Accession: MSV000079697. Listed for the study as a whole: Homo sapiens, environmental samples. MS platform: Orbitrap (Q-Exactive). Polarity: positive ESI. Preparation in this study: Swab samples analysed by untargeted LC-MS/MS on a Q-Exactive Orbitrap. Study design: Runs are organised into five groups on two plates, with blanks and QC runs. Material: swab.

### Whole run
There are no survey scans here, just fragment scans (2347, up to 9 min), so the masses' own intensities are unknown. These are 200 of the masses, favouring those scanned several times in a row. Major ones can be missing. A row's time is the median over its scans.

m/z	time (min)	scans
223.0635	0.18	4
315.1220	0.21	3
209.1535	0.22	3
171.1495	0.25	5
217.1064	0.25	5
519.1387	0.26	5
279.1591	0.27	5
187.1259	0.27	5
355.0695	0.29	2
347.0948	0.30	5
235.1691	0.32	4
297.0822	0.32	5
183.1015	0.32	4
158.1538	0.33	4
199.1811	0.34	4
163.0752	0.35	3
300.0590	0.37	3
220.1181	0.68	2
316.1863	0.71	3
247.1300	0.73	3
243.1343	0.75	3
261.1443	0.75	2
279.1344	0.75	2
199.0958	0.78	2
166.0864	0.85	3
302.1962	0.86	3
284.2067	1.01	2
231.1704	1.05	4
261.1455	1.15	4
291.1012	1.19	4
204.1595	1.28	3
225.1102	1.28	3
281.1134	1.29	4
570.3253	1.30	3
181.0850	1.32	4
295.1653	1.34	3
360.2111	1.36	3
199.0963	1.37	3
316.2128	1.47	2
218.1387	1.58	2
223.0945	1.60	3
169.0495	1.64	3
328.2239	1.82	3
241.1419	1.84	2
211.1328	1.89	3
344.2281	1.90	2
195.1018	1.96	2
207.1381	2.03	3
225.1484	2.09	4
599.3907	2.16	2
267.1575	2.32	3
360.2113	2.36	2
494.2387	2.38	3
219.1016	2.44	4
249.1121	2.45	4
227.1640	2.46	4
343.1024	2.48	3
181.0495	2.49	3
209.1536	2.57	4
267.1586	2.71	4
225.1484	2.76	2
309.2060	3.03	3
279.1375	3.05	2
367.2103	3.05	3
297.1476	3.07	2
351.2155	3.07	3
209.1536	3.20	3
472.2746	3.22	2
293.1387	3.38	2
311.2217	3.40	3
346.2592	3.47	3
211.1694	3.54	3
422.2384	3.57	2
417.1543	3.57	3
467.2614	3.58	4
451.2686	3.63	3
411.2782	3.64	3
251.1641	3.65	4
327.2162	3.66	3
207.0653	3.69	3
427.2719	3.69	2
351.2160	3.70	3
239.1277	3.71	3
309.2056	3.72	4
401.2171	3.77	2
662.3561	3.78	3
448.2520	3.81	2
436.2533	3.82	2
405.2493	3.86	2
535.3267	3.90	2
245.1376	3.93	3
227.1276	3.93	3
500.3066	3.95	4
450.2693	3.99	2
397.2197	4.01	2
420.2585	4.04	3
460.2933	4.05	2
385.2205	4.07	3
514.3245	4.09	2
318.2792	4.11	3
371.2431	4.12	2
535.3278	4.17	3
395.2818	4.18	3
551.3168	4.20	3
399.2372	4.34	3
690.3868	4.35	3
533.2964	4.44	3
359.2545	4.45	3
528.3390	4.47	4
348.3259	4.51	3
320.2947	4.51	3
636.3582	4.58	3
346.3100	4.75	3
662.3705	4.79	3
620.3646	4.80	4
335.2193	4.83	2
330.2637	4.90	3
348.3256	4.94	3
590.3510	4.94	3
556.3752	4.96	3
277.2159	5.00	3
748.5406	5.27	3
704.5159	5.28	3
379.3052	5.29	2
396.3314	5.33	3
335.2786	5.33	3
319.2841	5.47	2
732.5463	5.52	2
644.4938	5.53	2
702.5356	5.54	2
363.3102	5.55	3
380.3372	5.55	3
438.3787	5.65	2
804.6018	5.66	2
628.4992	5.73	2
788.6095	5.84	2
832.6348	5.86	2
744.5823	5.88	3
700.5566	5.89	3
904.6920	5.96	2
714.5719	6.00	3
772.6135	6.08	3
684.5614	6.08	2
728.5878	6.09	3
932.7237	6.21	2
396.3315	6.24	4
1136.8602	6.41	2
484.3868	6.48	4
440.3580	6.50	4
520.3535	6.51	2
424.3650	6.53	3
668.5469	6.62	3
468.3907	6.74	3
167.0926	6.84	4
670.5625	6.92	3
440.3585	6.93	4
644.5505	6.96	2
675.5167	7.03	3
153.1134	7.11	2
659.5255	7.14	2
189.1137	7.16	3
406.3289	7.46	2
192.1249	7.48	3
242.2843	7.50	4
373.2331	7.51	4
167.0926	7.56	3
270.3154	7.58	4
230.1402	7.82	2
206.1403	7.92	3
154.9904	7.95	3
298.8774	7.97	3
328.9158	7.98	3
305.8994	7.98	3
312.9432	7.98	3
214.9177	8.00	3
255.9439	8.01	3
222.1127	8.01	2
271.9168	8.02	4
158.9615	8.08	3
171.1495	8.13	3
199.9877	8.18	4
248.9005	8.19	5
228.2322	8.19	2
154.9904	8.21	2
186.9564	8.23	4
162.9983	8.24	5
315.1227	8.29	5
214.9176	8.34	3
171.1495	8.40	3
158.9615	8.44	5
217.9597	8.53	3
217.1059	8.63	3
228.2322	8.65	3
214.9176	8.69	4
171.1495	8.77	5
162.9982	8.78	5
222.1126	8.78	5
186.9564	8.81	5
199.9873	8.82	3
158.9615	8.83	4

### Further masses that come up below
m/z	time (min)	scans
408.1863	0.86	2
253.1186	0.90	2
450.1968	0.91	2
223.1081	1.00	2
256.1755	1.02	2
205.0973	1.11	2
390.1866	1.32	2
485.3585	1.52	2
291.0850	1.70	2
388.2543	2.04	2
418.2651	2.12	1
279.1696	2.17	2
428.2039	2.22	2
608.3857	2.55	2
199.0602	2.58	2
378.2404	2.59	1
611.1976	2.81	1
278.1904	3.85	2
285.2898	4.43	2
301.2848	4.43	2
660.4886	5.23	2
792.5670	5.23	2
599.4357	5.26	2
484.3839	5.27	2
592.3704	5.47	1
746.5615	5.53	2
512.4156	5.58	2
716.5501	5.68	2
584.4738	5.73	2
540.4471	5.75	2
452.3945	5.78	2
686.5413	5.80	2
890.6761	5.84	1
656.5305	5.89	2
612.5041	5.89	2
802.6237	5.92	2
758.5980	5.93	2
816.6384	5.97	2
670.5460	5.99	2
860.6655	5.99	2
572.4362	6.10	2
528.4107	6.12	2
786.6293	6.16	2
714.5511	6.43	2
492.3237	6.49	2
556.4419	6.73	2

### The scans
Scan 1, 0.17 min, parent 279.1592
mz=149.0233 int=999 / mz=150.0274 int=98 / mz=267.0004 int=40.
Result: Tentatively Dibutyl phthalate, CCCCOC(=O)c1ccccc1C(=O)OCCCC or a related isomer (C16H22O4, [M+H]+). This scan alone may not settle the call.
Annotated peaks: 149.0233 C8H5O3+

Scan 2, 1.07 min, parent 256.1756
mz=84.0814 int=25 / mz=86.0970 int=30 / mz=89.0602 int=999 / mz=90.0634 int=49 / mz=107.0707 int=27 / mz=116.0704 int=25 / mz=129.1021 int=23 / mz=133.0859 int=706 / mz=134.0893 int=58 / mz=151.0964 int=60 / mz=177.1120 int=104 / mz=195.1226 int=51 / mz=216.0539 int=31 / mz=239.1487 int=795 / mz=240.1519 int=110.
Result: Likely pentaethylene glycol, OCCOCCOCCOCCOCCO (C10H22O6, [M+NH4]+). Likely class: Organooxygen compounds.
Chance of each structure for C10H22O6 [M+NH4]+: 90% pentaethylene glycol, OCCOCCOCCOCCOCCO | 10% something else
Annotated peaks: 239.1487 C10H23O6+ | 195.1226 C8H19O5+ (*OCCOCCOCCOCCO) | 177.1120 C8H17O4+ (*CCOCCOCCOCCO) | 151.0964 C6H15O4+ (*OCCOCCOCCO) | 133.0859 C6H13O3+ (*CCOCCOCCO) | 89.0602 C4H9O2+ (*CCOCCO)

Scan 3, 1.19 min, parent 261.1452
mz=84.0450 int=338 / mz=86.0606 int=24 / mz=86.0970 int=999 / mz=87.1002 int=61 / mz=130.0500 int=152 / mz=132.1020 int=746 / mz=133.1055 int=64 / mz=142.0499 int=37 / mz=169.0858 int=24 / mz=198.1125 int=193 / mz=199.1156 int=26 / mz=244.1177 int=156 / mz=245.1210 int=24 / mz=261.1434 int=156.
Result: Level 2: gamma-Glutamylleucine | C11H20N2O5 | [M+H]+ | O=C(O)C(N)CCC(=O)NC(CC(C)C)C(=O)O No standard was run, so an isomer is possible.
Annotated peaks: 261.1434 C11H21N2O5+ (precursor) | 244.1177 C11H18NO5+ | 198.1125 C10H16NO3+ | 169.0858 C9H13O3+ | 142.0499 C6H8NO3+ | 132.1020 C6H14NO2+ | 130.0500 C5H8NO3+ | 86.0970 C5H12N+ | 86.0606 C4H8NO+ | 84.0450 C4H6NO+

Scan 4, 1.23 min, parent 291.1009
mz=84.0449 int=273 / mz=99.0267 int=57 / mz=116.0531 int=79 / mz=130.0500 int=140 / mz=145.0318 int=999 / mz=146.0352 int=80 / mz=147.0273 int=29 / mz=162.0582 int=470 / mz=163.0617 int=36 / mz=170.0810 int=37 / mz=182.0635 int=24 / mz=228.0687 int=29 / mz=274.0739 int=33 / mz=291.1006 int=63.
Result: [M+H]+ of C11H18N2O5S; best candidate, uncertain: CC=CSCC(NC(=O)CCC(N)C(=O)O)C(=O)O. Likely class: Carboxylic acids and derivatives.
Chance of each structure for C11H18N2O5S [M+H]+: 65% CC=CSCC(NC(=O)CCC(N)C(=O)O)C(=O)O | 35% something else
Annotated peaks: 291.1006 C11H19N2O5S+ (precursor) | 162.0582 C6H12NO2S+ | 145.0318 C6H9O2S+ | 130.0500 C5H8NO3+ | 116.0531 C5H10NS+ | 99.0267 C5H7S+ | 84.0449 C4H6NO+

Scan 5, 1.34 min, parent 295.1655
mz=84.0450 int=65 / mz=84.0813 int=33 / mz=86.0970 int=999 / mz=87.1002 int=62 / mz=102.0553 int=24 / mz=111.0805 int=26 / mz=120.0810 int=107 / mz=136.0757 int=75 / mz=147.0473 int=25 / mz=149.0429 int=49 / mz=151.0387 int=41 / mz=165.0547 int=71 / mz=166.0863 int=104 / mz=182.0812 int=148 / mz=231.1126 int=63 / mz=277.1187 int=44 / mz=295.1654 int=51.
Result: Tentatively H-Leu-Tyr-OH, CC(C)CC(N)C(=O)NC(Cc1ccc(O)cc1)C(=O)O or a related isomer (C15H22N2O4, [M+H]+).
Annotated peaks: 295.1654 C15H23N2O4+ (precursor) | 231.1126 C13H15N2O2+ | 182.0812 C9H12NO3+ | 166.0863 C9H12NO2+ | 165.0547 C9H9O3+ | 151.0387 C8H7O3+ | 136.0757 C8H10NO+ | 120.0810 C8H10N+ | 86.0970 C5H12N+ | 84.0450 C4H6NO+

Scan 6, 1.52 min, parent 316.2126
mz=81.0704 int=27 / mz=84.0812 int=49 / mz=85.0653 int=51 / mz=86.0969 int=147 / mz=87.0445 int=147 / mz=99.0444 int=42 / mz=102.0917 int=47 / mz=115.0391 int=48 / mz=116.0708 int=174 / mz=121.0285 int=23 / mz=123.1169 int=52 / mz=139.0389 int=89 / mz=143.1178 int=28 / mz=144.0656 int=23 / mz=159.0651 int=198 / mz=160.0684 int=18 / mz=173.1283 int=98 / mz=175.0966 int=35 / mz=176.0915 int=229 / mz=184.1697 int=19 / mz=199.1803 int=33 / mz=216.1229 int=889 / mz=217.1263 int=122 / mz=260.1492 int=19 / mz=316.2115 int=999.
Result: [M+H]+ of C16H29NO5; best candidate, uncertain: COC(=O)CCC(=O)OCCN1C(C)(C)CC(O)CC1(C)C.
Chance of each structure for C16H29NO5 [M+H]+: 61% COC(=O)CCC(=O)OCCN1C(C)(C)CC(O)CC1(C)C | 6% C=C(CC(=O)OC)OOCCN1C(C)(C)CC(O)CC1(C)C | 3% COC(=O)CCC(=O)OCCN1C(C)(C)CCC(O)C1(C)C | 30% something else
Annotated peaks: 316.2115 C16H30NO5+ (precursor) | 216.1229 C10H18NO4+ | 176.0915 C7H14NO4+ | 159.0651 C7H11O4+ | 139.0389 C7H7O3+ | 123.1169 C9H15+ | 116.0708 C5H10NO2+ | 115.0391 C5H7O3+ | 102.0917 C5H12NO+ | 99.0444 C5H7O2+ | 87.0445 C4H7O2+ | 86.0969 C5H12N+ | 85.0653 C5H9O+ | 84.0812 C5H10N+

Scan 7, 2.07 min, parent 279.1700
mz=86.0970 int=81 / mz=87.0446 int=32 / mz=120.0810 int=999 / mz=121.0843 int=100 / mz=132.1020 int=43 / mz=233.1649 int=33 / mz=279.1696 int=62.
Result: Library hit: H-Phe-Leu-OH; C15H22N2O3; [M+H]+; CC(C)CC(NC(=O)C(N)Cc1ccccc1)C(=O)O. The spectrum does not separate it from Phenylalanylisoleucine (CCC(C)C(NC(=O)C(N)Cc1ccccc1)C(=O)O).
Annotated peaks: 279.1696 C15H23N2O3+ (precursor) | 233.1649 C14H21N2O+ | 132.1020 C6H14NO2+ | 120.0810 C8H10N+ | 86.0970 C5H12N+

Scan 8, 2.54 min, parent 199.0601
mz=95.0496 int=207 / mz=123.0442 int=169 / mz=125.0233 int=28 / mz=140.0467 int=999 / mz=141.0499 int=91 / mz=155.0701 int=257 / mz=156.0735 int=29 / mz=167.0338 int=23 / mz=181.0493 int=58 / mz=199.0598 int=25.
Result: Putatively Syringic acid (C9H10O5, [M+H]+): COc1cc(C(=O)O)cc(OC)c1O.
Annotated peaks: 199.0598 C9H11O5+ (precursor) | 181.0493 C9H9O4+ | 167.0338 C8H7O4+ | 155.0701 C8H11O3+ | 140.0467 C7H8O3+• | 125.0233 C6H5O3+ | 123.0442 C7H7O2+ | 95.0496 C6H7O+

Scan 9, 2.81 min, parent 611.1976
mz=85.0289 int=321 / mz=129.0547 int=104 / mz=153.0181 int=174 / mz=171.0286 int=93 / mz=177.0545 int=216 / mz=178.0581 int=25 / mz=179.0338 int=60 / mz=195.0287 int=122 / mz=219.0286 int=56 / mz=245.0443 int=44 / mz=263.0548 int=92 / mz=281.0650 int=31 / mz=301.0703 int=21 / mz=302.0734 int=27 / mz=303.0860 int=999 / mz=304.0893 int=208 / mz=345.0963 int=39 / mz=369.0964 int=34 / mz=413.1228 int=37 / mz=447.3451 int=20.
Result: Tentatively Hesperidin, COc1ccc(C2CC(=O)c3c(O)cc(OC4OC(COC5OC(C)C(O)C(O)C5O)C(O)C(O)C4O)cc3O2)cc1O or a related isomer (C28H34O15, [M+H]+).
Annotated peaks: 303.0860 C16H15O6+ | 263.0548 C13H11O6+ | 245.0443 C13H9O5+ | 219.0286 C11H7O5+ | 195.0287 C9H7O5+ | 179.0338 C9H7O4+ | 177.0545 C10H9O3+ | 171.0286 C7H7O5+ | 153.0181 C7H5O4+ | 129.0547 C6H9O3+ | 85.0289 C4H5O2+

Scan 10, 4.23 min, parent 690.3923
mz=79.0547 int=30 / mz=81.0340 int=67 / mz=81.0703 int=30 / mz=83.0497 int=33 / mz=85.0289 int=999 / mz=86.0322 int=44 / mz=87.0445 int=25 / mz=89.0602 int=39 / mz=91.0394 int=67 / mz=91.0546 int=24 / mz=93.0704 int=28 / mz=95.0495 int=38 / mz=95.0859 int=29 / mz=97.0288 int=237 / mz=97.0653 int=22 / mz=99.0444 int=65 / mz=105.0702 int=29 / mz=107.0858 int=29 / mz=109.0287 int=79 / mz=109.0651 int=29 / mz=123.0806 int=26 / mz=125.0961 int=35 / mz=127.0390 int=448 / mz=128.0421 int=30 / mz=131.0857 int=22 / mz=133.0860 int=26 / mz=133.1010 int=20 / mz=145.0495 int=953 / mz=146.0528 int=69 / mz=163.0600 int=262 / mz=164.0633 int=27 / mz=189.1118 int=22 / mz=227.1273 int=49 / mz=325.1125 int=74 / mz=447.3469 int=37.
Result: Tentatively CCCCCCCCCCCCOC1OC(CO)C(OC2OC(CO)C(OC3OC(CO)C(O)C(O)C3O)C(O)C2O)C(O)C1O or a related isomer (C30H56O16, [M+NH4]+).
Chance of each structure for C30H56O16 [M+NH4]+: 20% CCCCCCCCCCCCOC1OC(CO)C(OC2OC(CO)C(OC3OC(CO)C(O)C(O)C3O)C(O)C2O)C(O)C1O | 6% CCCCCCCCCCCCOC1OC(CO)C(O)C(OC2OC(CO)C(O)C(OC3OC(CO)C(O)C(O)C3O)C2O)C1O | 74% something else
Annotated peaks: 325.1125 C12H21O10+ | 227.1273 C12H19O4+ | 163.0600 C6H11O5+ | 145.0495 C6H9O4+ | 127.0390 C6H7O3+ | 109.0287 C6H5O2+ | 99.0444 C5H7O2+ | 97.0288 C5H5O2+ | 91.0394 C3H7O3+ | 85.0289 C4H5O2+ | 81.0340 C5H5O+

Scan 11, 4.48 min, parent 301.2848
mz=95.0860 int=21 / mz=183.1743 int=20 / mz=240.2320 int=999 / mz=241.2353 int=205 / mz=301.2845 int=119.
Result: [M+H]+ of C17H36N2O2; probably lauramidopropyl dimethylamine oxide, CCCCCCCCCCCC(=O)NCCC[N+](C)(C)[O-] or a near isomer.
Annotated peaks: 301.2845 C17H37N2O2+ (precursor) | 240.2320 C15H30NO+

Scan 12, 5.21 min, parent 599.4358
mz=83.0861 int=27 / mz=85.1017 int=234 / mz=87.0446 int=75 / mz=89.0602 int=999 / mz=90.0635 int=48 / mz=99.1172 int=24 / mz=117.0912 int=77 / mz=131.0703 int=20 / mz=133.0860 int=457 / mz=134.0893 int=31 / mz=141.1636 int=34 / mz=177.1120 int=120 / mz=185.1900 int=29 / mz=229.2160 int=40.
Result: Tentatively CCCCCCCCCCOCCOCCOCCOCCOCCOCCOCCOCCOCCOCCO or a related isomer (C30H62O11, [M+H]+). Likely class: Organooxygen compounds.
Annotated peaks: 229.2160 C14H29O2+ | 177.1120 C8H17O4+ | 133.0860 C6H13O3+ | 117.0912 C6H13O2+ | 89.0602 C4H9O2+ | 87.0446 C4H7O2+ | 85.1017 C6H13+

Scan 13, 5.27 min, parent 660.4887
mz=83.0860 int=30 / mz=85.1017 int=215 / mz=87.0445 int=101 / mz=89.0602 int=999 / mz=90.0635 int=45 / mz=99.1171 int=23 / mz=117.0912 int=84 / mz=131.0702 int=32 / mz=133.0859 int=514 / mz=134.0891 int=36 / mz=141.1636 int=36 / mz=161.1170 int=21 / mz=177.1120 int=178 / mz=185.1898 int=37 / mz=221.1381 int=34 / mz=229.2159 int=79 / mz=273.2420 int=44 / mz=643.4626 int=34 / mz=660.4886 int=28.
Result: Tentatively CCCCCCCCCCOCCOCCOCCOCCOCCOCCOCCOCCOCCOCCOCCO or a related isomer (C32H66O12, [M+NH4]+). Likely class: Organooxygen compounds.
Annotated peaks: 660.4886 C32H70NO12+ (precursor) | 273.2420 C16H33O3+ | 229.2159 C14H29O2+ | 177.1120 C8H17O4+ | 133.0859 C6H13O3+ | 117.0912 C6H13O2+ | 89.0602 C4H9O2+ | 87.0445 C4H7O2+ | 85.1017 C6H13+

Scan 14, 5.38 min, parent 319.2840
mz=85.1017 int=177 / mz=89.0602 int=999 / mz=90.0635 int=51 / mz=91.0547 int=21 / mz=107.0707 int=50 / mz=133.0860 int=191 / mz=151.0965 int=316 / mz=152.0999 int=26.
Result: Tentative: Triethylene Glycol Monododecyl Ether (C18H38O4, [M+H]+), CCCCCCCCCCCCOCCOCCOCCO, or a close isomer. Branching and double-bond position are not determined by this spectrum.
Annotated peaks: 151.0965 C6H15O4+ | 107.0707 C4H11O3+ | 85.1017 C6H13+

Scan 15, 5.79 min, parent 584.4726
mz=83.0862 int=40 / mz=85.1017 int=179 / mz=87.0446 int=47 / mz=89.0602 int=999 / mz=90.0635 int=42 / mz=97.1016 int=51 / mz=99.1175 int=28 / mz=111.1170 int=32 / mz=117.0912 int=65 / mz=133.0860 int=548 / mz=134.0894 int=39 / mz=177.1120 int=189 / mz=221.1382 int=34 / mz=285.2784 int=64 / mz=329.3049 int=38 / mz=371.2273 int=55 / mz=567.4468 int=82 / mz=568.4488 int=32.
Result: Tentatively CCCCCCCCCCCCCCOCCOCCOCCOCCOCCOCCOCCOCCO or a related isomer (C30H62O9, [M+NH4]+). Likely class: Organooxygen compounds.
Annotated peaks: 567.4468 C30H63O9+ | 371.2273 C16H35O9+ | 285.2784 C18H37O2+ | 177.1120 C8H17O4+ | 133.0860 C6H13O3+ | 117.0912 C6H13O2+ | 97.1016 C7H13+ | 89.0602 C4H9O2+ | 87.0446 C4H7O2+ | 85.1017 C6H13+

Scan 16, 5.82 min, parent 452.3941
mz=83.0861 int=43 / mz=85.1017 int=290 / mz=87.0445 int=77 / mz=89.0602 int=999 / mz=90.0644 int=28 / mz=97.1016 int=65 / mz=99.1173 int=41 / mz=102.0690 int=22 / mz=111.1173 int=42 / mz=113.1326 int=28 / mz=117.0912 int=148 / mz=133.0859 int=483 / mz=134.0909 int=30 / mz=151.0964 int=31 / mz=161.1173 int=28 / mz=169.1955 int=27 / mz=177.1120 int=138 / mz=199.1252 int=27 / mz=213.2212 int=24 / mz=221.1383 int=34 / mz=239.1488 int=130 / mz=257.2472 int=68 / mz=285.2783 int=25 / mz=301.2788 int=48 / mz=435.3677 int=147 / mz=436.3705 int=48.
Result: Tentatively CCCCCCCCCCCCCCOCCOCCOCCOCCOCCO or a related isomer (C24H50O6, [M+NH4]+).
Annotated peaks: 435.3677 C24H51O6+ | 239.1488 C10H23O6+ | 117.0912 C6H13O2+ | 111.1173 C8H15+ | 99.1173 C7H15+ | 97.1016 C7H13+ | 87.0445 C4H7O2+ | 85.1017 C6H13+ | 83.0861 C6H11+

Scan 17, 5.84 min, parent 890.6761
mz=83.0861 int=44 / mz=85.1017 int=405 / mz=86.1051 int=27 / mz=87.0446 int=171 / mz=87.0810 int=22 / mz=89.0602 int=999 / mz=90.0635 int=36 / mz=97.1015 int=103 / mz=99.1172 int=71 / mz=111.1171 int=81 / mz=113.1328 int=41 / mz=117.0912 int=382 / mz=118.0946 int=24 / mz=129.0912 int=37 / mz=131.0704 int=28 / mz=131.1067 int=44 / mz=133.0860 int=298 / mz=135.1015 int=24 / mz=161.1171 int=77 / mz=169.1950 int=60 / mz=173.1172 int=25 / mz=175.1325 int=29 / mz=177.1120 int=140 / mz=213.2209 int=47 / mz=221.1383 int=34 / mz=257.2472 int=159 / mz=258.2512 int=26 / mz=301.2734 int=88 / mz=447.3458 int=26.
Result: Tentatively CCCCCCCCCCCCCCCCCOCCOCCOCCOCCOCCOCCOCCOCCOCCOCCOCCOCCOCCOCCO or a related isomer (C45H92O15, [M+NH4]+).
Annotated peaks: 301.2734 C18H37O3+ | 257.2472 C16H33O2+ | 213.2209 C14H29O+ | 177.1120 C8H17O4+ | 169.1950 C12H25+ | 161.1171 C8H17O3+ | 133.0860 C6H13O3+ | 131.1067 C7H15O2+ | 117.0912 C6H13O2+ | 113.1328 C8H17+ | 111.1171 C8H15+ | 99.1172 C7H15+ | 97.1015 C7H13+ | 89.0602 C4H9O2+ | 87.0446 C4H7O2+ | 85.1017 C6H13+ | 83.0861 C6H11+

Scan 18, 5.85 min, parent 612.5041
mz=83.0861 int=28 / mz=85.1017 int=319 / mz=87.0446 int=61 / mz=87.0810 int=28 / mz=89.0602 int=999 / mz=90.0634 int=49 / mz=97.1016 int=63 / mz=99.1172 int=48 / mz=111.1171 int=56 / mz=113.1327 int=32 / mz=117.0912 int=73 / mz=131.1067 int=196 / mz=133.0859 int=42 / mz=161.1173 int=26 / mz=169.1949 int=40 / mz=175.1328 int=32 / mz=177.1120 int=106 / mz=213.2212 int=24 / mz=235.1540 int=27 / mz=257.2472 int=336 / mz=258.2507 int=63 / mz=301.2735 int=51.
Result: Tentatively CCCCCCCCCCCCCCCCOCCOCCOCCOCCOCCOCCOCCOCCO or a related isomer (C32H66O9, [M+NH4]+). Likely class: Organooxygen compounds.
Annotated peaks: 301.2735 C18H37O3+ | 257.2472 C16H33O2+ | 169.1949 C12H25+ | 131.1067 C7H15O2+ | 117.0912 C6H13O2+ | 111.1171 C8H15+ | 99.1172 C7H15+ | 97.1016 C7H13+ | 87.0446 C4H7O2+ | 85.1017 C6H13+

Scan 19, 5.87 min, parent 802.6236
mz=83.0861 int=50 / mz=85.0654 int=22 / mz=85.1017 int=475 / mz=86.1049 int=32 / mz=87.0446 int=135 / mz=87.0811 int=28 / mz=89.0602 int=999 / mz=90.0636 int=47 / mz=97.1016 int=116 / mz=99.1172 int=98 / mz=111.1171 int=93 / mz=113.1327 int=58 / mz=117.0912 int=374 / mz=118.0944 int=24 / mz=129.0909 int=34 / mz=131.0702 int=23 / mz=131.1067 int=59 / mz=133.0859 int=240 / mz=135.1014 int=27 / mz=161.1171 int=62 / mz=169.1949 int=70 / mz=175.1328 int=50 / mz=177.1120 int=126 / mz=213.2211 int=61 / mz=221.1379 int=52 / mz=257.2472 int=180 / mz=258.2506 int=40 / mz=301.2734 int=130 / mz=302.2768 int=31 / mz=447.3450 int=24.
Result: Tentatively CCCCCCCCCCCCCCCCCOCCOCCOCCOCCOCCOCCOCCOCCOCCOCCOCCOCCO or a related isomer (C41H84O13, [M+NH4]+).
Annotated peaks: 301.2734 C18H37O3+ | 257.2472 C16H33O2+ | 221.1379 C10H21O5+ | 213.2211 C14H29O+ | 177.1120 C8H17O4+ | 175.1328 C9H19O3+ | 169.1949 C12H25+ | 161.1171 C8H17O3+ | 133.0859 C6H13O3+ | 131.1067 C7H15O2+ | 117.0912 C6H13O2+ | 113.1327 C8H17+ | 111.1171 C8H15+ | 99.1172 C7H15+ | 97.1016 C7H13+ | 89.0602 C4H9O2+ | 87.0446 C4H7O2+ | 85.1017 C6H13+ | 83.0861 C6H11+

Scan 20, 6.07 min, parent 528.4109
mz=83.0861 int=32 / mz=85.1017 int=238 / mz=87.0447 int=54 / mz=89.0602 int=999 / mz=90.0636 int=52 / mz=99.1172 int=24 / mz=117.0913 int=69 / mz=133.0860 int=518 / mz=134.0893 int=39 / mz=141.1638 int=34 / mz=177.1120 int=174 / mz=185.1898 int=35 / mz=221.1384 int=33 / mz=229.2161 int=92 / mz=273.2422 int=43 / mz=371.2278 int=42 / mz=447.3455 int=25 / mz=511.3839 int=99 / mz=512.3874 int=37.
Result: Tentatively CCCCCCCCCCOCCOCCOCCOCCOCCOCCOCCOCCO or a related isomer (C26H54O9, [M+NH4]+).
Chance of each structure for C26H54O9 [M+NH4]+: 40% CCCCCCCCCCOCCOCCOCCOCCOCCOCCOCCOCCO | 60% something else
Annotated peaks: 511.3839 C26H55O9+ | 371.2278 C16H35O9+ | 273.2422 C16H33O3+ | 229.2161 C14H29O2+ | 177.1120 C8H17O4+ | 133.0860 C6H13O3+ | 117.0913 C6H13O2+ | 89.0602 C4H9O2+ | 87.0447 C4H7O2+ | 85.1017 C6H13+

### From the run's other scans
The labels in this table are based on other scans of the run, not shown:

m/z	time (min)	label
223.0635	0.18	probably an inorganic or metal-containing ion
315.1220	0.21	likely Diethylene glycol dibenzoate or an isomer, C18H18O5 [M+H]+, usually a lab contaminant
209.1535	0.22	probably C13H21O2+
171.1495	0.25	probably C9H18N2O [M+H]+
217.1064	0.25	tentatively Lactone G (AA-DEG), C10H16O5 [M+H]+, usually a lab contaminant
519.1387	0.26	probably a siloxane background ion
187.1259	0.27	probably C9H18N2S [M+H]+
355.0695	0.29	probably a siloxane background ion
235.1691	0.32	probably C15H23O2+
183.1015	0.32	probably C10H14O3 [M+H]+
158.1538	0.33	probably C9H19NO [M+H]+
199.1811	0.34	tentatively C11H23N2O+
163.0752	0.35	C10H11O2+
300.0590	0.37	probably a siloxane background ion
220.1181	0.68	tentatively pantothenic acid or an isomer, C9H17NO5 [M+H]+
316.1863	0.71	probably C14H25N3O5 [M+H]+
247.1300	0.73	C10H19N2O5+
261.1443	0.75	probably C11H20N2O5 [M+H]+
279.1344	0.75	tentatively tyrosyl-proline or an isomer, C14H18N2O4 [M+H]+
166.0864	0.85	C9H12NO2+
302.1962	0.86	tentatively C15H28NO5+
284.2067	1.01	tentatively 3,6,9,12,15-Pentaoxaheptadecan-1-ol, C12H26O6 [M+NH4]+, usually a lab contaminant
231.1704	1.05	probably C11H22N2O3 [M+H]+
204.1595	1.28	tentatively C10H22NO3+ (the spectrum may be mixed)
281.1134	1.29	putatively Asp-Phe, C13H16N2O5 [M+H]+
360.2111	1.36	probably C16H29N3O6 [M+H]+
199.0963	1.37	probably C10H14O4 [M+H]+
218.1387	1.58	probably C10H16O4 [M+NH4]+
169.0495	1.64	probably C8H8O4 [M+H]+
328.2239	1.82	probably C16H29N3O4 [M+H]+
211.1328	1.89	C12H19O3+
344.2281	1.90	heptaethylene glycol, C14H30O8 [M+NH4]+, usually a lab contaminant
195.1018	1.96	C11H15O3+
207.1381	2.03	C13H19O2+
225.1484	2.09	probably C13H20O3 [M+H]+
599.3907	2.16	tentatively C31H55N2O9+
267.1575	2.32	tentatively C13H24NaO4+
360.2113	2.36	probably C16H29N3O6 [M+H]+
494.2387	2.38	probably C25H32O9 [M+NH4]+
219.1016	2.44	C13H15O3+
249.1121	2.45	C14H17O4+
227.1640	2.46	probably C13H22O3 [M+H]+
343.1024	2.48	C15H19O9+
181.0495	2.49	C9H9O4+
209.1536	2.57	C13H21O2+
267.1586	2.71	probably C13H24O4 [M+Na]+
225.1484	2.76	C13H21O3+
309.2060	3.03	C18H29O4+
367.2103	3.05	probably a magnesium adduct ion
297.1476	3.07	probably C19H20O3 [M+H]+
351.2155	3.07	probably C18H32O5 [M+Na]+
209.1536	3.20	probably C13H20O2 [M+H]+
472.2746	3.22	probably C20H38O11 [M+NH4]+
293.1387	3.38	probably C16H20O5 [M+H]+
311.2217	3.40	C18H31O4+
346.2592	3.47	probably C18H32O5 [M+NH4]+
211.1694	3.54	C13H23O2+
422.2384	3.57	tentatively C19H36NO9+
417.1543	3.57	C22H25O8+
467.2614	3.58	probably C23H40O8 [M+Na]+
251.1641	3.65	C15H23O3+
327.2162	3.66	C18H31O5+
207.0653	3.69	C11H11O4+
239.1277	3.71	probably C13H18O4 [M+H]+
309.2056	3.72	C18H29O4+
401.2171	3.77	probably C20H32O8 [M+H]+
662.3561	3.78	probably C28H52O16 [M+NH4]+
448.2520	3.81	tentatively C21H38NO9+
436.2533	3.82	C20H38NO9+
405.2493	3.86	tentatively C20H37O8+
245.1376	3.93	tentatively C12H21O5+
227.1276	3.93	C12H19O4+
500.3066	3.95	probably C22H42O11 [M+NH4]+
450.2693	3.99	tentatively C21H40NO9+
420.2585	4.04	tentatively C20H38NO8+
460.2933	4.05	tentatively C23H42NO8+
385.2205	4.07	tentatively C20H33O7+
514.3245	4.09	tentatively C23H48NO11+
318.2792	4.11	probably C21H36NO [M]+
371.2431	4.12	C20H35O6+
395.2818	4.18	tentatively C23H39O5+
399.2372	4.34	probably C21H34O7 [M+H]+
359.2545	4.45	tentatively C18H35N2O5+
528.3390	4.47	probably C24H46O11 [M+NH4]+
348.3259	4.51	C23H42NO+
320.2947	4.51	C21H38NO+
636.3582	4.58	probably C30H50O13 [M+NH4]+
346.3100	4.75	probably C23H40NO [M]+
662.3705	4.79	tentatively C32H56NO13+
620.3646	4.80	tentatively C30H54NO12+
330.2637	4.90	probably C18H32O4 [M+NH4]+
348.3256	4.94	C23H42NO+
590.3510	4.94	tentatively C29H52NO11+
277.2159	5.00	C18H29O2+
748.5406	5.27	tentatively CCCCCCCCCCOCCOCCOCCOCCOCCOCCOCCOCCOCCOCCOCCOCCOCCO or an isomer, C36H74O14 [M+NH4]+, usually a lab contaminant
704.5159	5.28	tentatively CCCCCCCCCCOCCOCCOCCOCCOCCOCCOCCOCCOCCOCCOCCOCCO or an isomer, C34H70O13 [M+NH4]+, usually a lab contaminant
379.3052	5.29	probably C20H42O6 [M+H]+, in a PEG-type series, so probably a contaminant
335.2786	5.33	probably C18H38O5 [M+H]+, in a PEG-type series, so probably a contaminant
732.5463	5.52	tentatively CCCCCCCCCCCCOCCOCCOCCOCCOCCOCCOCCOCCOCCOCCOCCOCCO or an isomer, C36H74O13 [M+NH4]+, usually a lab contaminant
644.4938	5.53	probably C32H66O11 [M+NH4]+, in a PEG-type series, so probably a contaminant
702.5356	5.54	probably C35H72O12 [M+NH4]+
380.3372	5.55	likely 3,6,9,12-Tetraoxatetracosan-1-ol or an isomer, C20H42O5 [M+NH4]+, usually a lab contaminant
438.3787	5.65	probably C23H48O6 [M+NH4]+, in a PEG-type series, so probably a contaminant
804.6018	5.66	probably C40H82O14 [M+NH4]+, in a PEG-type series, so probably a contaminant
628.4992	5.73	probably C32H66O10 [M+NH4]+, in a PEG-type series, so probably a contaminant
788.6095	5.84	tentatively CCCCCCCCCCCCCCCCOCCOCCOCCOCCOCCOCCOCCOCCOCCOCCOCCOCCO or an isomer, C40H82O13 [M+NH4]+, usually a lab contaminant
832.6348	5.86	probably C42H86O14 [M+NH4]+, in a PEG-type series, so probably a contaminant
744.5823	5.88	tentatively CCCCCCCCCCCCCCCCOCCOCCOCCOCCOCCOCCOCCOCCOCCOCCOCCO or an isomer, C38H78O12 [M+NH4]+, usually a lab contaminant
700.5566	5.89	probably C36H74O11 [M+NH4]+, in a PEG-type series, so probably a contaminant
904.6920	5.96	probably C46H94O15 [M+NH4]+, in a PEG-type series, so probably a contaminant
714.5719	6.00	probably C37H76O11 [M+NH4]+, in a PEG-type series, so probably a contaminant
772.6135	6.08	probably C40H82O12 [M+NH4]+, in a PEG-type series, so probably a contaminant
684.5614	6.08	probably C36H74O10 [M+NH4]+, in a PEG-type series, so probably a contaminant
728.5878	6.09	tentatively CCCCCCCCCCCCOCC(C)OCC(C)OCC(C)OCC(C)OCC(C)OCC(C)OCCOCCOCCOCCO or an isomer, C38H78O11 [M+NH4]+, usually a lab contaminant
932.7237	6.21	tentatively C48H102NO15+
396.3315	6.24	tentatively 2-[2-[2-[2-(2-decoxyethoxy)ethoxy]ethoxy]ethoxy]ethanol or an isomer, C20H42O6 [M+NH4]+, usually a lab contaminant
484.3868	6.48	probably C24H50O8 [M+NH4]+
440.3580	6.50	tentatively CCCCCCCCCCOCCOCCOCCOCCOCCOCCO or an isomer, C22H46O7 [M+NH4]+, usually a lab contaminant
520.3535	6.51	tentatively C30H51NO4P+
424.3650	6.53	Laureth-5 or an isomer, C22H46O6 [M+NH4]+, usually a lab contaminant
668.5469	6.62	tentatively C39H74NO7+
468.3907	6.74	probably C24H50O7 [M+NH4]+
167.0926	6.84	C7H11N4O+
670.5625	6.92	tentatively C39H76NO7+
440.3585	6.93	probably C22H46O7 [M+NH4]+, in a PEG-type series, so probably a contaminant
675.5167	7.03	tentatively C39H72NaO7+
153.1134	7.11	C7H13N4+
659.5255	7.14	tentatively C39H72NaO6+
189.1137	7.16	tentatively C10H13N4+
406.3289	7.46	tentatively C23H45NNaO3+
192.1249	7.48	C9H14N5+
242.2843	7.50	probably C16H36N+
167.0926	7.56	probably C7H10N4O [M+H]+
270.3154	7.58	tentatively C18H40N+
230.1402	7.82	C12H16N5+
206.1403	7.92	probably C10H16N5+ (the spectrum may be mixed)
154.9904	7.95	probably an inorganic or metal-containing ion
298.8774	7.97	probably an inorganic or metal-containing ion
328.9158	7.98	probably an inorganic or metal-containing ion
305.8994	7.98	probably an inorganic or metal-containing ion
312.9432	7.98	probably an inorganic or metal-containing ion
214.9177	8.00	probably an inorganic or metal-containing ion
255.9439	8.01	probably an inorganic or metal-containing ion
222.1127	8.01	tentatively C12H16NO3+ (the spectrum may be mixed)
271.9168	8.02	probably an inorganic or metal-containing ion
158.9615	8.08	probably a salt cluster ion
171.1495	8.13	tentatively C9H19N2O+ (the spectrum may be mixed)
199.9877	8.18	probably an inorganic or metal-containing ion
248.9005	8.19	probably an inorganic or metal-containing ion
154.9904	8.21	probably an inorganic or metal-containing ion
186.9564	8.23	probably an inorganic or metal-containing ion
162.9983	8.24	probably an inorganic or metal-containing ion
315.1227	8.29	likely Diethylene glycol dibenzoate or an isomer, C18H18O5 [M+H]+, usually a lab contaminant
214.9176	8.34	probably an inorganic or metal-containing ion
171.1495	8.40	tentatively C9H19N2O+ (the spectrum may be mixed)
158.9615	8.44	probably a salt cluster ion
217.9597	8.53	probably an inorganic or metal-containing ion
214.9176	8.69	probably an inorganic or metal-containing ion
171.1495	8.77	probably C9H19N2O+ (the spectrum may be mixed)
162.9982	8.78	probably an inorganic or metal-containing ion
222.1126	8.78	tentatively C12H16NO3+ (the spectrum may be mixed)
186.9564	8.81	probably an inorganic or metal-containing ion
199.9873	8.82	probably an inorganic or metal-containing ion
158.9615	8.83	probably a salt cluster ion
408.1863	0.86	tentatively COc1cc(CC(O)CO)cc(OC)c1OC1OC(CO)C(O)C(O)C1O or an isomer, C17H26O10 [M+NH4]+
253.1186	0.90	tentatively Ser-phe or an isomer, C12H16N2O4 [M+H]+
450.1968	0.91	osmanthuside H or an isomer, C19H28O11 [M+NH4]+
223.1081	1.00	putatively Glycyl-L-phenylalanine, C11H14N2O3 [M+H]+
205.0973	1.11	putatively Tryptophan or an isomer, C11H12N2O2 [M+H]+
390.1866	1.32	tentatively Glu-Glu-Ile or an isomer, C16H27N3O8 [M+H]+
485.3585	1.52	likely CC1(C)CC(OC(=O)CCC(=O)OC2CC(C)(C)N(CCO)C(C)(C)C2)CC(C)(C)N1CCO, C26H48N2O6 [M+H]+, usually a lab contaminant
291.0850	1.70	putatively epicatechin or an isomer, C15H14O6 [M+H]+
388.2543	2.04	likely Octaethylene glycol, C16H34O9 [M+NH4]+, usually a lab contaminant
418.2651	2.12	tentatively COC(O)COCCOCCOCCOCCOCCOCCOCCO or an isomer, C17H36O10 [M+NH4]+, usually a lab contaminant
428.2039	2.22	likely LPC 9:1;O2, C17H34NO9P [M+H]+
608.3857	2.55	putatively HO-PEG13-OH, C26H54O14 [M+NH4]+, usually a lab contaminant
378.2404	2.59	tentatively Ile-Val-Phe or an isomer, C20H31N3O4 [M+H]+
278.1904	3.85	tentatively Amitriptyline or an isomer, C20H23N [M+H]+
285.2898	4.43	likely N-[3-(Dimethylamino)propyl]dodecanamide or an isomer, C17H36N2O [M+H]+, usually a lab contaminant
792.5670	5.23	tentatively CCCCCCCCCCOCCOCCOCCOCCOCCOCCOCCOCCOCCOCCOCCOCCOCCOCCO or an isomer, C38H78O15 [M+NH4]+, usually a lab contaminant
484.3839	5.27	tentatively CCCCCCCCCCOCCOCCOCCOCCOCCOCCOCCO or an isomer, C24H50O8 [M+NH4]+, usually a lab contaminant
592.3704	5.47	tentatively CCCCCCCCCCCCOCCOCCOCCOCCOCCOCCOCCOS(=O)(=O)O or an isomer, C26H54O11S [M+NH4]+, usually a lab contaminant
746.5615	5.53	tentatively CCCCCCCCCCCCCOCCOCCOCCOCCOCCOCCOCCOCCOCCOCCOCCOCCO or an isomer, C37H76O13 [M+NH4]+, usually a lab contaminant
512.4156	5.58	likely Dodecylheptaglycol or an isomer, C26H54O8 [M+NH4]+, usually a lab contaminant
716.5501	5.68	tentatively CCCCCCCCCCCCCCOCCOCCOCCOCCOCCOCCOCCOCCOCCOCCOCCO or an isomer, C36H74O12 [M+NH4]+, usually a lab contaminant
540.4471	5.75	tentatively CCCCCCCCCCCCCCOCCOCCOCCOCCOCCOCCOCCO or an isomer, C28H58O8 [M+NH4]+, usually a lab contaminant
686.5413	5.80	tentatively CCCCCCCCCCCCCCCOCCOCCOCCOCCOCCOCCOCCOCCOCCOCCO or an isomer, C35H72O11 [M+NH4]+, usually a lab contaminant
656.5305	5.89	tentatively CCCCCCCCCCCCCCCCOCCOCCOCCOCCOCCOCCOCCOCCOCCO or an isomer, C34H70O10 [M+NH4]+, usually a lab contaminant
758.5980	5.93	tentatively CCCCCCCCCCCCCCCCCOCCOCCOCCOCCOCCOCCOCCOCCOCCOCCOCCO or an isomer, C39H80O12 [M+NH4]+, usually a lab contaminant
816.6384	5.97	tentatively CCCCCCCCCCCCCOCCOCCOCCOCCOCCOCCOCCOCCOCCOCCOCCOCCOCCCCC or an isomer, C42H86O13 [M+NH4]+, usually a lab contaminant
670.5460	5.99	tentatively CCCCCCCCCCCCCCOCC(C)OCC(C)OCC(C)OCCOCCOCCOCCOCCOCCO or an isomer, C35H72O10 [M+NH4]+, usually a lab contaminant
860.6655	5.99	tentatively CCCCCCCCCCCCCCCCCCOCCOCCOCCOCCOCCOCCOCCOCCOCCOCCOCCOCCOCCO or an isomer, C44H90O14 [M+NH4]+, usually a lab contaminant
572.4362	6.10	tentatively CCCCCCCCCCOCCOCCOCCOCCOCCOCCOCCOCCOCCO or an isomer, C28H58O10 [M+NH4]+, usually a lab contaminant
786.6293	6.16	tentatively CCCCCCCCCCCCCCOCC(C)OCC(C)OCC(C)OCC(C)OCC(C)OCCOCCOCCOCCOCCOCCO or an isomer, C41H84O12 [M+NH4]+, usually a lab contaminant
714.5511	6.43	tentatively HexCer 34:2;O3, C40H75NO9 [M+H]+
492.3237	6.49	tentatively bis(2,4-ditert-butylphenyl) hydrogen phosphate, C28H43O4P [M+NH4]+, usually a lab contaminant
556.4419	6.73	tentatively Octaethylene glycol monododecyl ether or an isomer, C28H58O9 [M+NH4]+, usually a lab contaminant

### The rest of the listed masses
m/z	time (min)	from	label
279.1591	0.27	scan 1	tentatively Dibutyl phthalate or an isomer, C16H22O4 [M+H]+, usually a lab contaminant
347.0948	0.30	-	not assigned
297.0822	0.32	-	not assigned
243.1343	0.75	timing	probably [M+H-H2O]+ of the molecule that gives 261.1443 (C11H20N2O5)
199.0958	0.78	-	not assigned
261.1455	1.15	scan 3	putatively gamma-Glutamylleucine or an isomer, C11H20N2O5 [M+H]+
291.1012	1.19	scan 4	tentatively CC=CSCC(NC(=O)CCC(N)C(=O)O)C(=O)O, C11H18N2O5S [M+H]+
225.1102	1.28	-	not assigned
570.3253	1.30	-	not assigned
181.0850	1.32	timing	probably [M+H-H2O]+ of the molecule that gives 199.0963 (C10H14O4)
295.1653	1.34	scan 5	tentatively H-Leu-Tyr-OH or an isomer, C15H22N2O4 [M+H]+
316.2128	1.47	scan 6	tentatively COC(=O)CCC(=O)OCCN1C(C)(C)CC(O)CC1(C)C, C16H29NO5 [M+H]+, usually a lab contaminant
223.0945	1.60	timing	probably [M+Na]+ of the molecule that gives 218.1387 (C10H16O4)
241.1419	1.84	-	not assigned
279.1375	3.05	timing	probably [M+H-H2O]+ of the molecule that gives 297.1476 (C19H20O3)
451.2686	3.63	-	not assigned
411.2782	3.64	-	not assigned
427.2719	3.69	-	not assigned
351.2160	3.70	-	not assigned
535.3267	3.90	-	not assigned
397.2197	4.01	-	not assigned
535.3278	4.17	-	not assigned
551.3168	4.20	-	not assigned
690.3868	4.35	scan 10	tentatively CCCCCCCCCCCCOC1OC(CO)C(OC2OC(CO)C(OC3OC(CO)C(O)C(O)C3O)C(O)C2O)C(O)C1O or an isomer, C30H56O16 [M+NH4]+, usually a lab contaminant
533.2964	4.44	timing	probably [M+Na]+ of the molecule that gives 528.3390 (C24H46O11)
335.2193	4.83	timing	probably [M+Na]+ of the molecule that gives 330.2637 (C18H32O4)
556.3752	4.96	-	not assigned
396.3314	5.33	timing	probably [M+NH4]+ of the molecule that gives 379.3052 (C20H42O6), in a PEG-type series, so probably a contaminant
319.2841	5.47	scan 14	tentatively Triethylene Glycol Monododecyl Ether or an isomer, C18H38O4 [M+H]+, usually a lab contaminant
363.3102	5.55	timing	probably [M+H]+ of the molecule that gives 380.3372 (likely 3,6,9,12-Tetraoxatetracosan-1-ol or an isomer), usually a lab contaminant
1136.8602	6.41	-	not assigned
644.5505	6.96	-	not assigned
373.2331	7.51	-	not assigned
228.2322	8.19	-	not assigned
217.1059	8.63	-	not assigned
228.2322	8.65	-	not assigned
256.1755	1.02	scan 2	likely pentaethylene glycol, C10H22O6 [M+NH4]+, usually a lab contaminant
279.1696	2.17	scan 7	putatively H-Phe-Leu-OH or an isomer, C15H22N2O3 [M+H]+
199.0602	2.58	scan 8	putatively Syringic acid, C9H10O5 [M+H]+
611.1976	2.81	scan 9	tentatively Hesperidin or an isomer, C28H34O15 [M+H]+
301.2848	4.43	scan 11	likely lauramidopropyl dimethylamine oxide or an isomer, C17H36N2O2 [M+H]+, usually a lab contaminant
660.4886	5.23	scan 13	tentatively CCCCCCCCCCOCCOCCOCCOCCOCCOCCOCCOCCOCCOCCOCCO or an isomer, C32H66O12 [M+NH4]+, usually a lab contaminant
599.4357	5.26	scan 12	tentatively CCCCCCCCCCOCCOCCOCCOCCOCCOCCOCCOCCOCCOCCO or an isomer, C30H62O11 [M+H]+, usually a lab contaminant
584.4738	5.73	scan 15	tentatively CCCCCCCCCCCCCCOCCOCCOCCOCCOCCOCCOCCOCCO or an isomer, C30H62O9 [M+NH4]+, usually a lab contaminant
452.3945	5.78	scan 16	tentatively CCCCCCCCCCCCCCOCCOCCOCCOCCOCCO or an isomer, C24H50O6 [M+NH4]+, usually a lab contaminant
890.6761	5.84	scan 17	tentatively CCCCCCCCCCCCCCCCCOCCOCCOCCOCCOCCOCCOCCOCCOCCOCCOCCOCCOCCOCCO or an isomer, C45H92O15 [M+NH4]+, usually a lab contaminant
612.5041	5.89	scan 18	tentatively CCCCCCCCCCCCCCCCOCCOCCOCCOCCOCCOCCOCCOCCO or an isomer, C32H66O9 [M+NH4]+, usually a lab contaminant
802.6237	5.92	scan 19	tentatively CCCCCCCCCCCCCCCCCOCCOCCOCCOCCOCCOCCOCCOCCOCCOCCOCCOCCO or an isomer, C41H84O13 [M+NH4]+, usually a lab contaminant
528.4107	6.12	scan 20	tentatively CCCCCCCCCCOCCOCCOCCOCCOCCOCCOCCOCCO or an isomer, C26H54O9 [M+NH4]+, usually a lab contaminant

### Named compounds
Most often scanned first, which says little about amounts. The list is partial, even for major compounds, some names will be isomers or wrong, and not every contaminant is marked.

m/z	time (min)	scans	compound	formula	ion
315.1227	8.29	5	likely Diethylene glycol dibenzoate or an isomer, usually a lab contaminant	C18H18O5	[M+H]+
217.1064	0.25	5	tentatively Lactone G (AA-DEG), usually a lab contaminant	C10H16O5	[M+H]+
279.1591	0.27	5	tentatively Dibutyl phthalate or an isomer, usually a lab contaminant	C16H22O4	[M+H]+
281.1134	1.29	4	putatively Asp-Phe	C13H16N2O5	[M+H]+
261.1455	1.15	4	putatively gamma-Glutamylleucine or an isomer	C11H20N2O5	[M+H]+
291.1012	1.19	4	tentatively CC=CSCC(NC(=O)CCC(N)C(=O)O)C(=O)O	C11H18N2O5S	[M+H]+
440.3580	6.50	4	tentatively CCCCCCCCCCOCCOCCOCCOCCOCCOCCO or an isomer, usually a lab contaminant	C22H46O7	[M+NH4]+
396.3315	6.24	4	tentatively 2-[2-[2-[2-(2-decoxyethoxy)ethoxy]ethoxy]ethoxy]ethanol or an isomer, usually a lab contaminant	C20H42O6	[M+NH4]+
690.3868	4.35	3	tentatively CCCCCCCCCCCCOC1OC(CO)C(OC2OC(CO)C(OC3OC(CO)C(O)C(O)C3O)C(O)C2O)C(O)C1O or an isomer, usually a lab contaminant	C30H56O16	[M+NH4]+
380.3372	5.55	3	likely 3,6,9,12-Tetraoxatetracosan-1-ol or an isomer, usually a lab contaminant	C20H42O5	[M+NH4]+
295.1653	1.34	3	tentatively H-Leu-Tyr-OH or an isomer	C15H22N2O4	[M+H]+
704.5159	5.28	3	tentatively CCCCCCCCCCOCCOCCOCCOCCOCCOCCOCCOCCOCCOCCOCCOCCO or an isomer, usually a lab contaminant	C34H70O13	[M+NH4]+
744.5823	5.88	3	tentatively CCCCCCCCCCCCCCCCOCCOCCOCCOCCOCCOCCOCCOCCOCCOCCOCCO or an isomer, usually a lab contaminant	C38H78O12	[M+NH4]+
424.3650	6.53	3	Laureth-5 or an isomer, usually a lab contaminant	C22H46O6	[M+NH4]+
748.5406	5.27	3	tentatively CCCCCCCCCCOCCOCCOCCOCCOCCOCCOCCOCCOCCOCCOCCOCCOCCO or an isomer, usually a lab contaminant	C36H74O14	[M+NH4]+
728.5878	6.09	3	tentatively CCCCCCCCCCCCOCC(C)OCC(C)OCC(C)OCC(C)OCC(C)OCC(C)OCCOCCOCCOCCO or an isomer, usually a lab contaminant	C38H78O11	[M+NH4]+
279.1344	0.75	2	tentatively tyrosyl-proline or an isomer	C14H18N2O4	[M+H]+
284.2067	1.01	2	tentatively 3,6,9,12,15-Pentaoxaheptadecan-1-ol, usually a lab contaminant	C12H26O6	[M+NH4]+
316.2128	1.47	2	tentatively COC(=O)CCC(=O)OCCN1C(C)(C)CC(O)CC1(C)C, usually a lab contaminant	C16H29NO5	[M+H]+
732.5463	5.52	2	tentatively CCCCCCCCCCCCOCCOCCOCCOCCOCCOCCOCCOCCOCCOCCOCCOCCO or an isomer, usually a lab contaminant	C36H74O13	[M+NH4]+
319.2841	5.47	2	tentatively Triethylene Glycol Monododecyl Ether or an isomer, usually a lab contaminant	C18H38O4	[M+H]+
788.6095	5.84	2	tentatively CCCCCCCCCCCCCCCCOCCOCCOCCOCCOCCOCCOCCOCCOCCOCCOCCOCCO or an isomer, usually a lab contaminant	C40H82O13	[M+NH4]+
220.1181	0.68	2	tentatively pantothenic acid or an isomer	C9H17NO5	[M+H]+
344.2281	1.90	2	heptaethylene glycol, usually a lab contaminant	C14H30O8	[M+NH4]+
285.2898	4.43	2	likely N-[3-(Dimethylamino)propyl]dodecanamide or an isomer, usually a lab contaminant	C17H36N2O	[M+H]+
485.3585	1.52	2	likely CC1(C)CC(OC(=O)CCC(=O)OC2CC(C)(C)N(CCO)C(C)(C)C2)CC(C)(C)N1CCO, usually a lab contaminant	C26H48N2O6	[M+H]+
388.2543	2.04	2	likely Octaethylene glycol, usually a lab contaminant	C16H34O9	[M+NH4]+
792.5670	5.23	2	tentatively CCCCCCCCCCOCCOCCOCCOCCOCCOCCOCCOCCOCCOCCOCCOCCOCCOCCO or an isomer, usually a lab contaminant	C38H78O15	[M+NH4]+
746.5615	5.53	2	tentatively CCCCCCCCCCCCCOCCOCCOCCOCCOCCOCCOCCOCCOCCOCCOCCOCCO or an isomer, usually a lab contaminant	C37H76O13	[M+NH4]+
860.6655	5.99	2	tentatively CCCCCCCCCCCCCCCCCCOCCOCCOCCOCCOCCOCCOCCOCCOCCOCCOCCOCCOCCO or an isomer, usually a lab contaminant	C44H90O14	[M+NH4]+
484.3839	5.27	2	tentatively CCCCCCCCCCOCCOCCOCCOCCOCCOCCOCCO or an isomer, usually a lab contaminant	C24H50O8	[M+NH4]+
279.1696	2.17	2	putatively H-Phe-Leu-OH or an isomer	C15H22N2O3	[M+H]+
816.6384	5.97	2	tentatively CCCCCCCCCCCCCOCCOCCOCCOCCOCCOCCOCCOCCOCCOCCOCCOCCOCCCCC or an isomer, usually a lab contaminant	C42H86O13	[M+NH4]+
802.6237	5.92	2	tentatively CCCCCCCCCCCCCCCCCOCCOCCOCCOCCOCCOCCOCCOCCOCCOCCOCCOCCO or an isomer, usually a lab contaminant	C41H84O13	[M+NH4]+
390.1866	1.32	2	tentatively Glu-Glu-Ile or an isomer	C16H27N3O8	[M+H]+
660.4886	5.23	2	tentatively CCCCCCCCCCOCCOCCOCCOCCOCCOCCOCCOCCOCCOCCOCCO or an isomer, usually a lab contaminant	C32H66O12	[M+NH4]+
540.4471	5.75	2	tentatively CCCCCCCCCCCCCCOCCOCCOCCOCCOCCOCCOCCO or an isomer, usually a lab contaminant	C28H58O8	[M+NH4]+
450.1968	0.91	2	osmanthuside H or an isomer	C19H28O11	[M+NH4]+
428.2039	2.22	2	likely LPC 9:1;O2	C17H34NO9P	[M+H]+
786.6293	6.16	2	tentatively CCCCCCCCCCCCCCOCC(C)OCC(C)OCC(C)OCC(C)OCC(C)OCCOCCOCCOCCOCCOCCO or an isomer, usually a lab contaminant	C41H84O12	[M+NH4]+
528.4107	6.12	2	tentatively CCCCCCCCCCOCCOCCOCCOCCOCCOCCOCCOCCO or an isomer, usually a lab contaminant	C26H54O9	[M+NH4]+
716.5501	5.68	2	tentatively CCCCCCCCCCCCCCOCCOCCOCCOCCOCCOCCOCCOCCOCCOCCOCCO or an isomer, usually a lab contaminant	C36H74O12	[M+NH4]+
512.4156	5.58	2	likely Dodecylheptaglycol or an isomer, usually a lab contaminant	C26H54O8	[M+NH4]+
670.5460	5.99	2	tentatively CCCCCCCCCCCCCCOCC(C)OCC(C)OCC(C)OCCOCCOCCOCCOCCOCCO or an isomer, usually a lab contaminant	C35H72O10	[M+NH4]+
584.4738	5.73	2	tentatively CCCCCCCCCCCCCCOCCOCCOCCOCCOCCOCCOCCOCCO or an isomer, usually a lab contaminant	C30H62O9	[M+NH4]+
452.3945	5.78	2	tentatively CCCCCCCCCCCCCCOCCOCCOCCOCCOCCO or an isomer, usually a lab contaminant	C24H50O6	[M+NH4]+
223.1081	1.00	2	putatively Glycyl-L-phenylalanine	C11H14N2O3	[M+H]+
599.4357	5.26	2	tentatively CCCCCCCCCCOCCOCCOCCOCCOCCOCCOCCOCCOCCOCCO or an isomer, usually a lab contaminant	C30H62O11	[M+H]+
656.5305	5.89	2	tentatively CCCCCCCCCCCCCCCCOCCOCCOCCOCCOCCOCCOCCOCCOCCO or an isomer, usually a lab contaminant	C34H70O10	[M+NH4]+
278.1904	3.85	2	tentatively Amitriptyline or an isomer	C20H23N	[M+H]+
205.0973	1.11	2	putatively Tryptophan or an isomer	C11H12N2O2	[M+H]+
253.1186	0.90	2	tentatively Ser-phe or an isomer	C12H16N2O4	[M+H]+
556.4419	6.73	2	tentatively Octaethylene glycol monododecyl ether or an isomer, usually a lab contaminant	C28H58O9	[M+NH4]+
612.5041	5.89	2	tentatively CCCCCCCCCCCCCCCCOCCOCCOCCOCCOCCOCCOCCOCCO or an isomer, usually a lab contaminant	C32H66O9	[M+NH4]+
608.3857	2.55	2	putatively HO-PEG13-OH, usually a lab contaminant	C26H54O14	[M+NH4]+
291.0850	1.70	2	putatively epicatechin or an isomer	C15H14O6	[M+H]+
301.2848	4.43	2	likely lauramidopropyl dimethylamine oxide or an isomer, usually a lab contaminant	C17H36N2O2	[M+H]+
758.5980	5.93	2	tentatively CCCCCCCCCCCCCCCCCOCCOCCOCCOCCOCCOCCOCCOCCOCCOCCOCCO or an isomer, usually a lab contaminant	C39H80O12	[M+NH4]+
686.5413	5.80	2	tentatively CCCCCCCCCCCCCCCOCCOCCOCCOCCOCCOCCOCCOCCOCCOCCO or an isomer, usually a lab contaminant	C35H72O11	[M+NH4]+
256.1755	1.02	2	likely pentaethylene glycol, usually a lab contaminant	C10H22O6	[M+NH4]+
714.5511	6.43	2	tentatively HexCer 34:2;O3	C40H75NO9	[M+H]+
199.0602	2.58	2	putatively Syringic acid	C9H10O5	[M+H]+
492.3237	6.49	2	tentatively bis(2,4-ditert-butylphenyl) hydrogen phosphate, usually a lab contaminant	C28H43O4P	[M+NH4]+
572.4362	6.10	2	tentatively CCCCCCCCCCOCCOCCOCCOCCOCCOCCOCCOCCOCCO or an isomer, usually a lab contaminant	C28H58O10	[M+NH4]+
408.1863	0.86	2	tentatively COc1cc(CC(O)CO)cc(OC)c1OC1OC(CO)C(O)C(O)C1O or an isomer	C17H26O10	[M+NH4]+
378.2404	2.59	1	tentatively Ile-Val-Phe or an isomer	C20H31N3O4	[M+H]+
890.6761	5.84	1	tentatively CCCCCCCCCCCCCCCCCOCCOCCOCCOCCOCCOCCOCCOCCOCCOCCOCCOCCOCCOCCO or an isomer, usually a lab contaminant	C45H92O15	[M+NH4]+
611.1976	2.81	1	tentatively Hesperidin or an isomer	C28H34O15	[M+H]+
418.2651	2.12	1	tentatively COC(O)COCCOCCOCCOCCOCCOCCOCCO or an isomer, usually a lab contaminant	C17H36O10	[M+NH4]+
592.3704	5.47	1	tentatively CCCCCCCCCCCCOCCOCCOCCOCCOCCOCCOCCOS(=O)(=O)O or an isomer, usually a lab contaminant	C26H54O11S	[M+NH4]+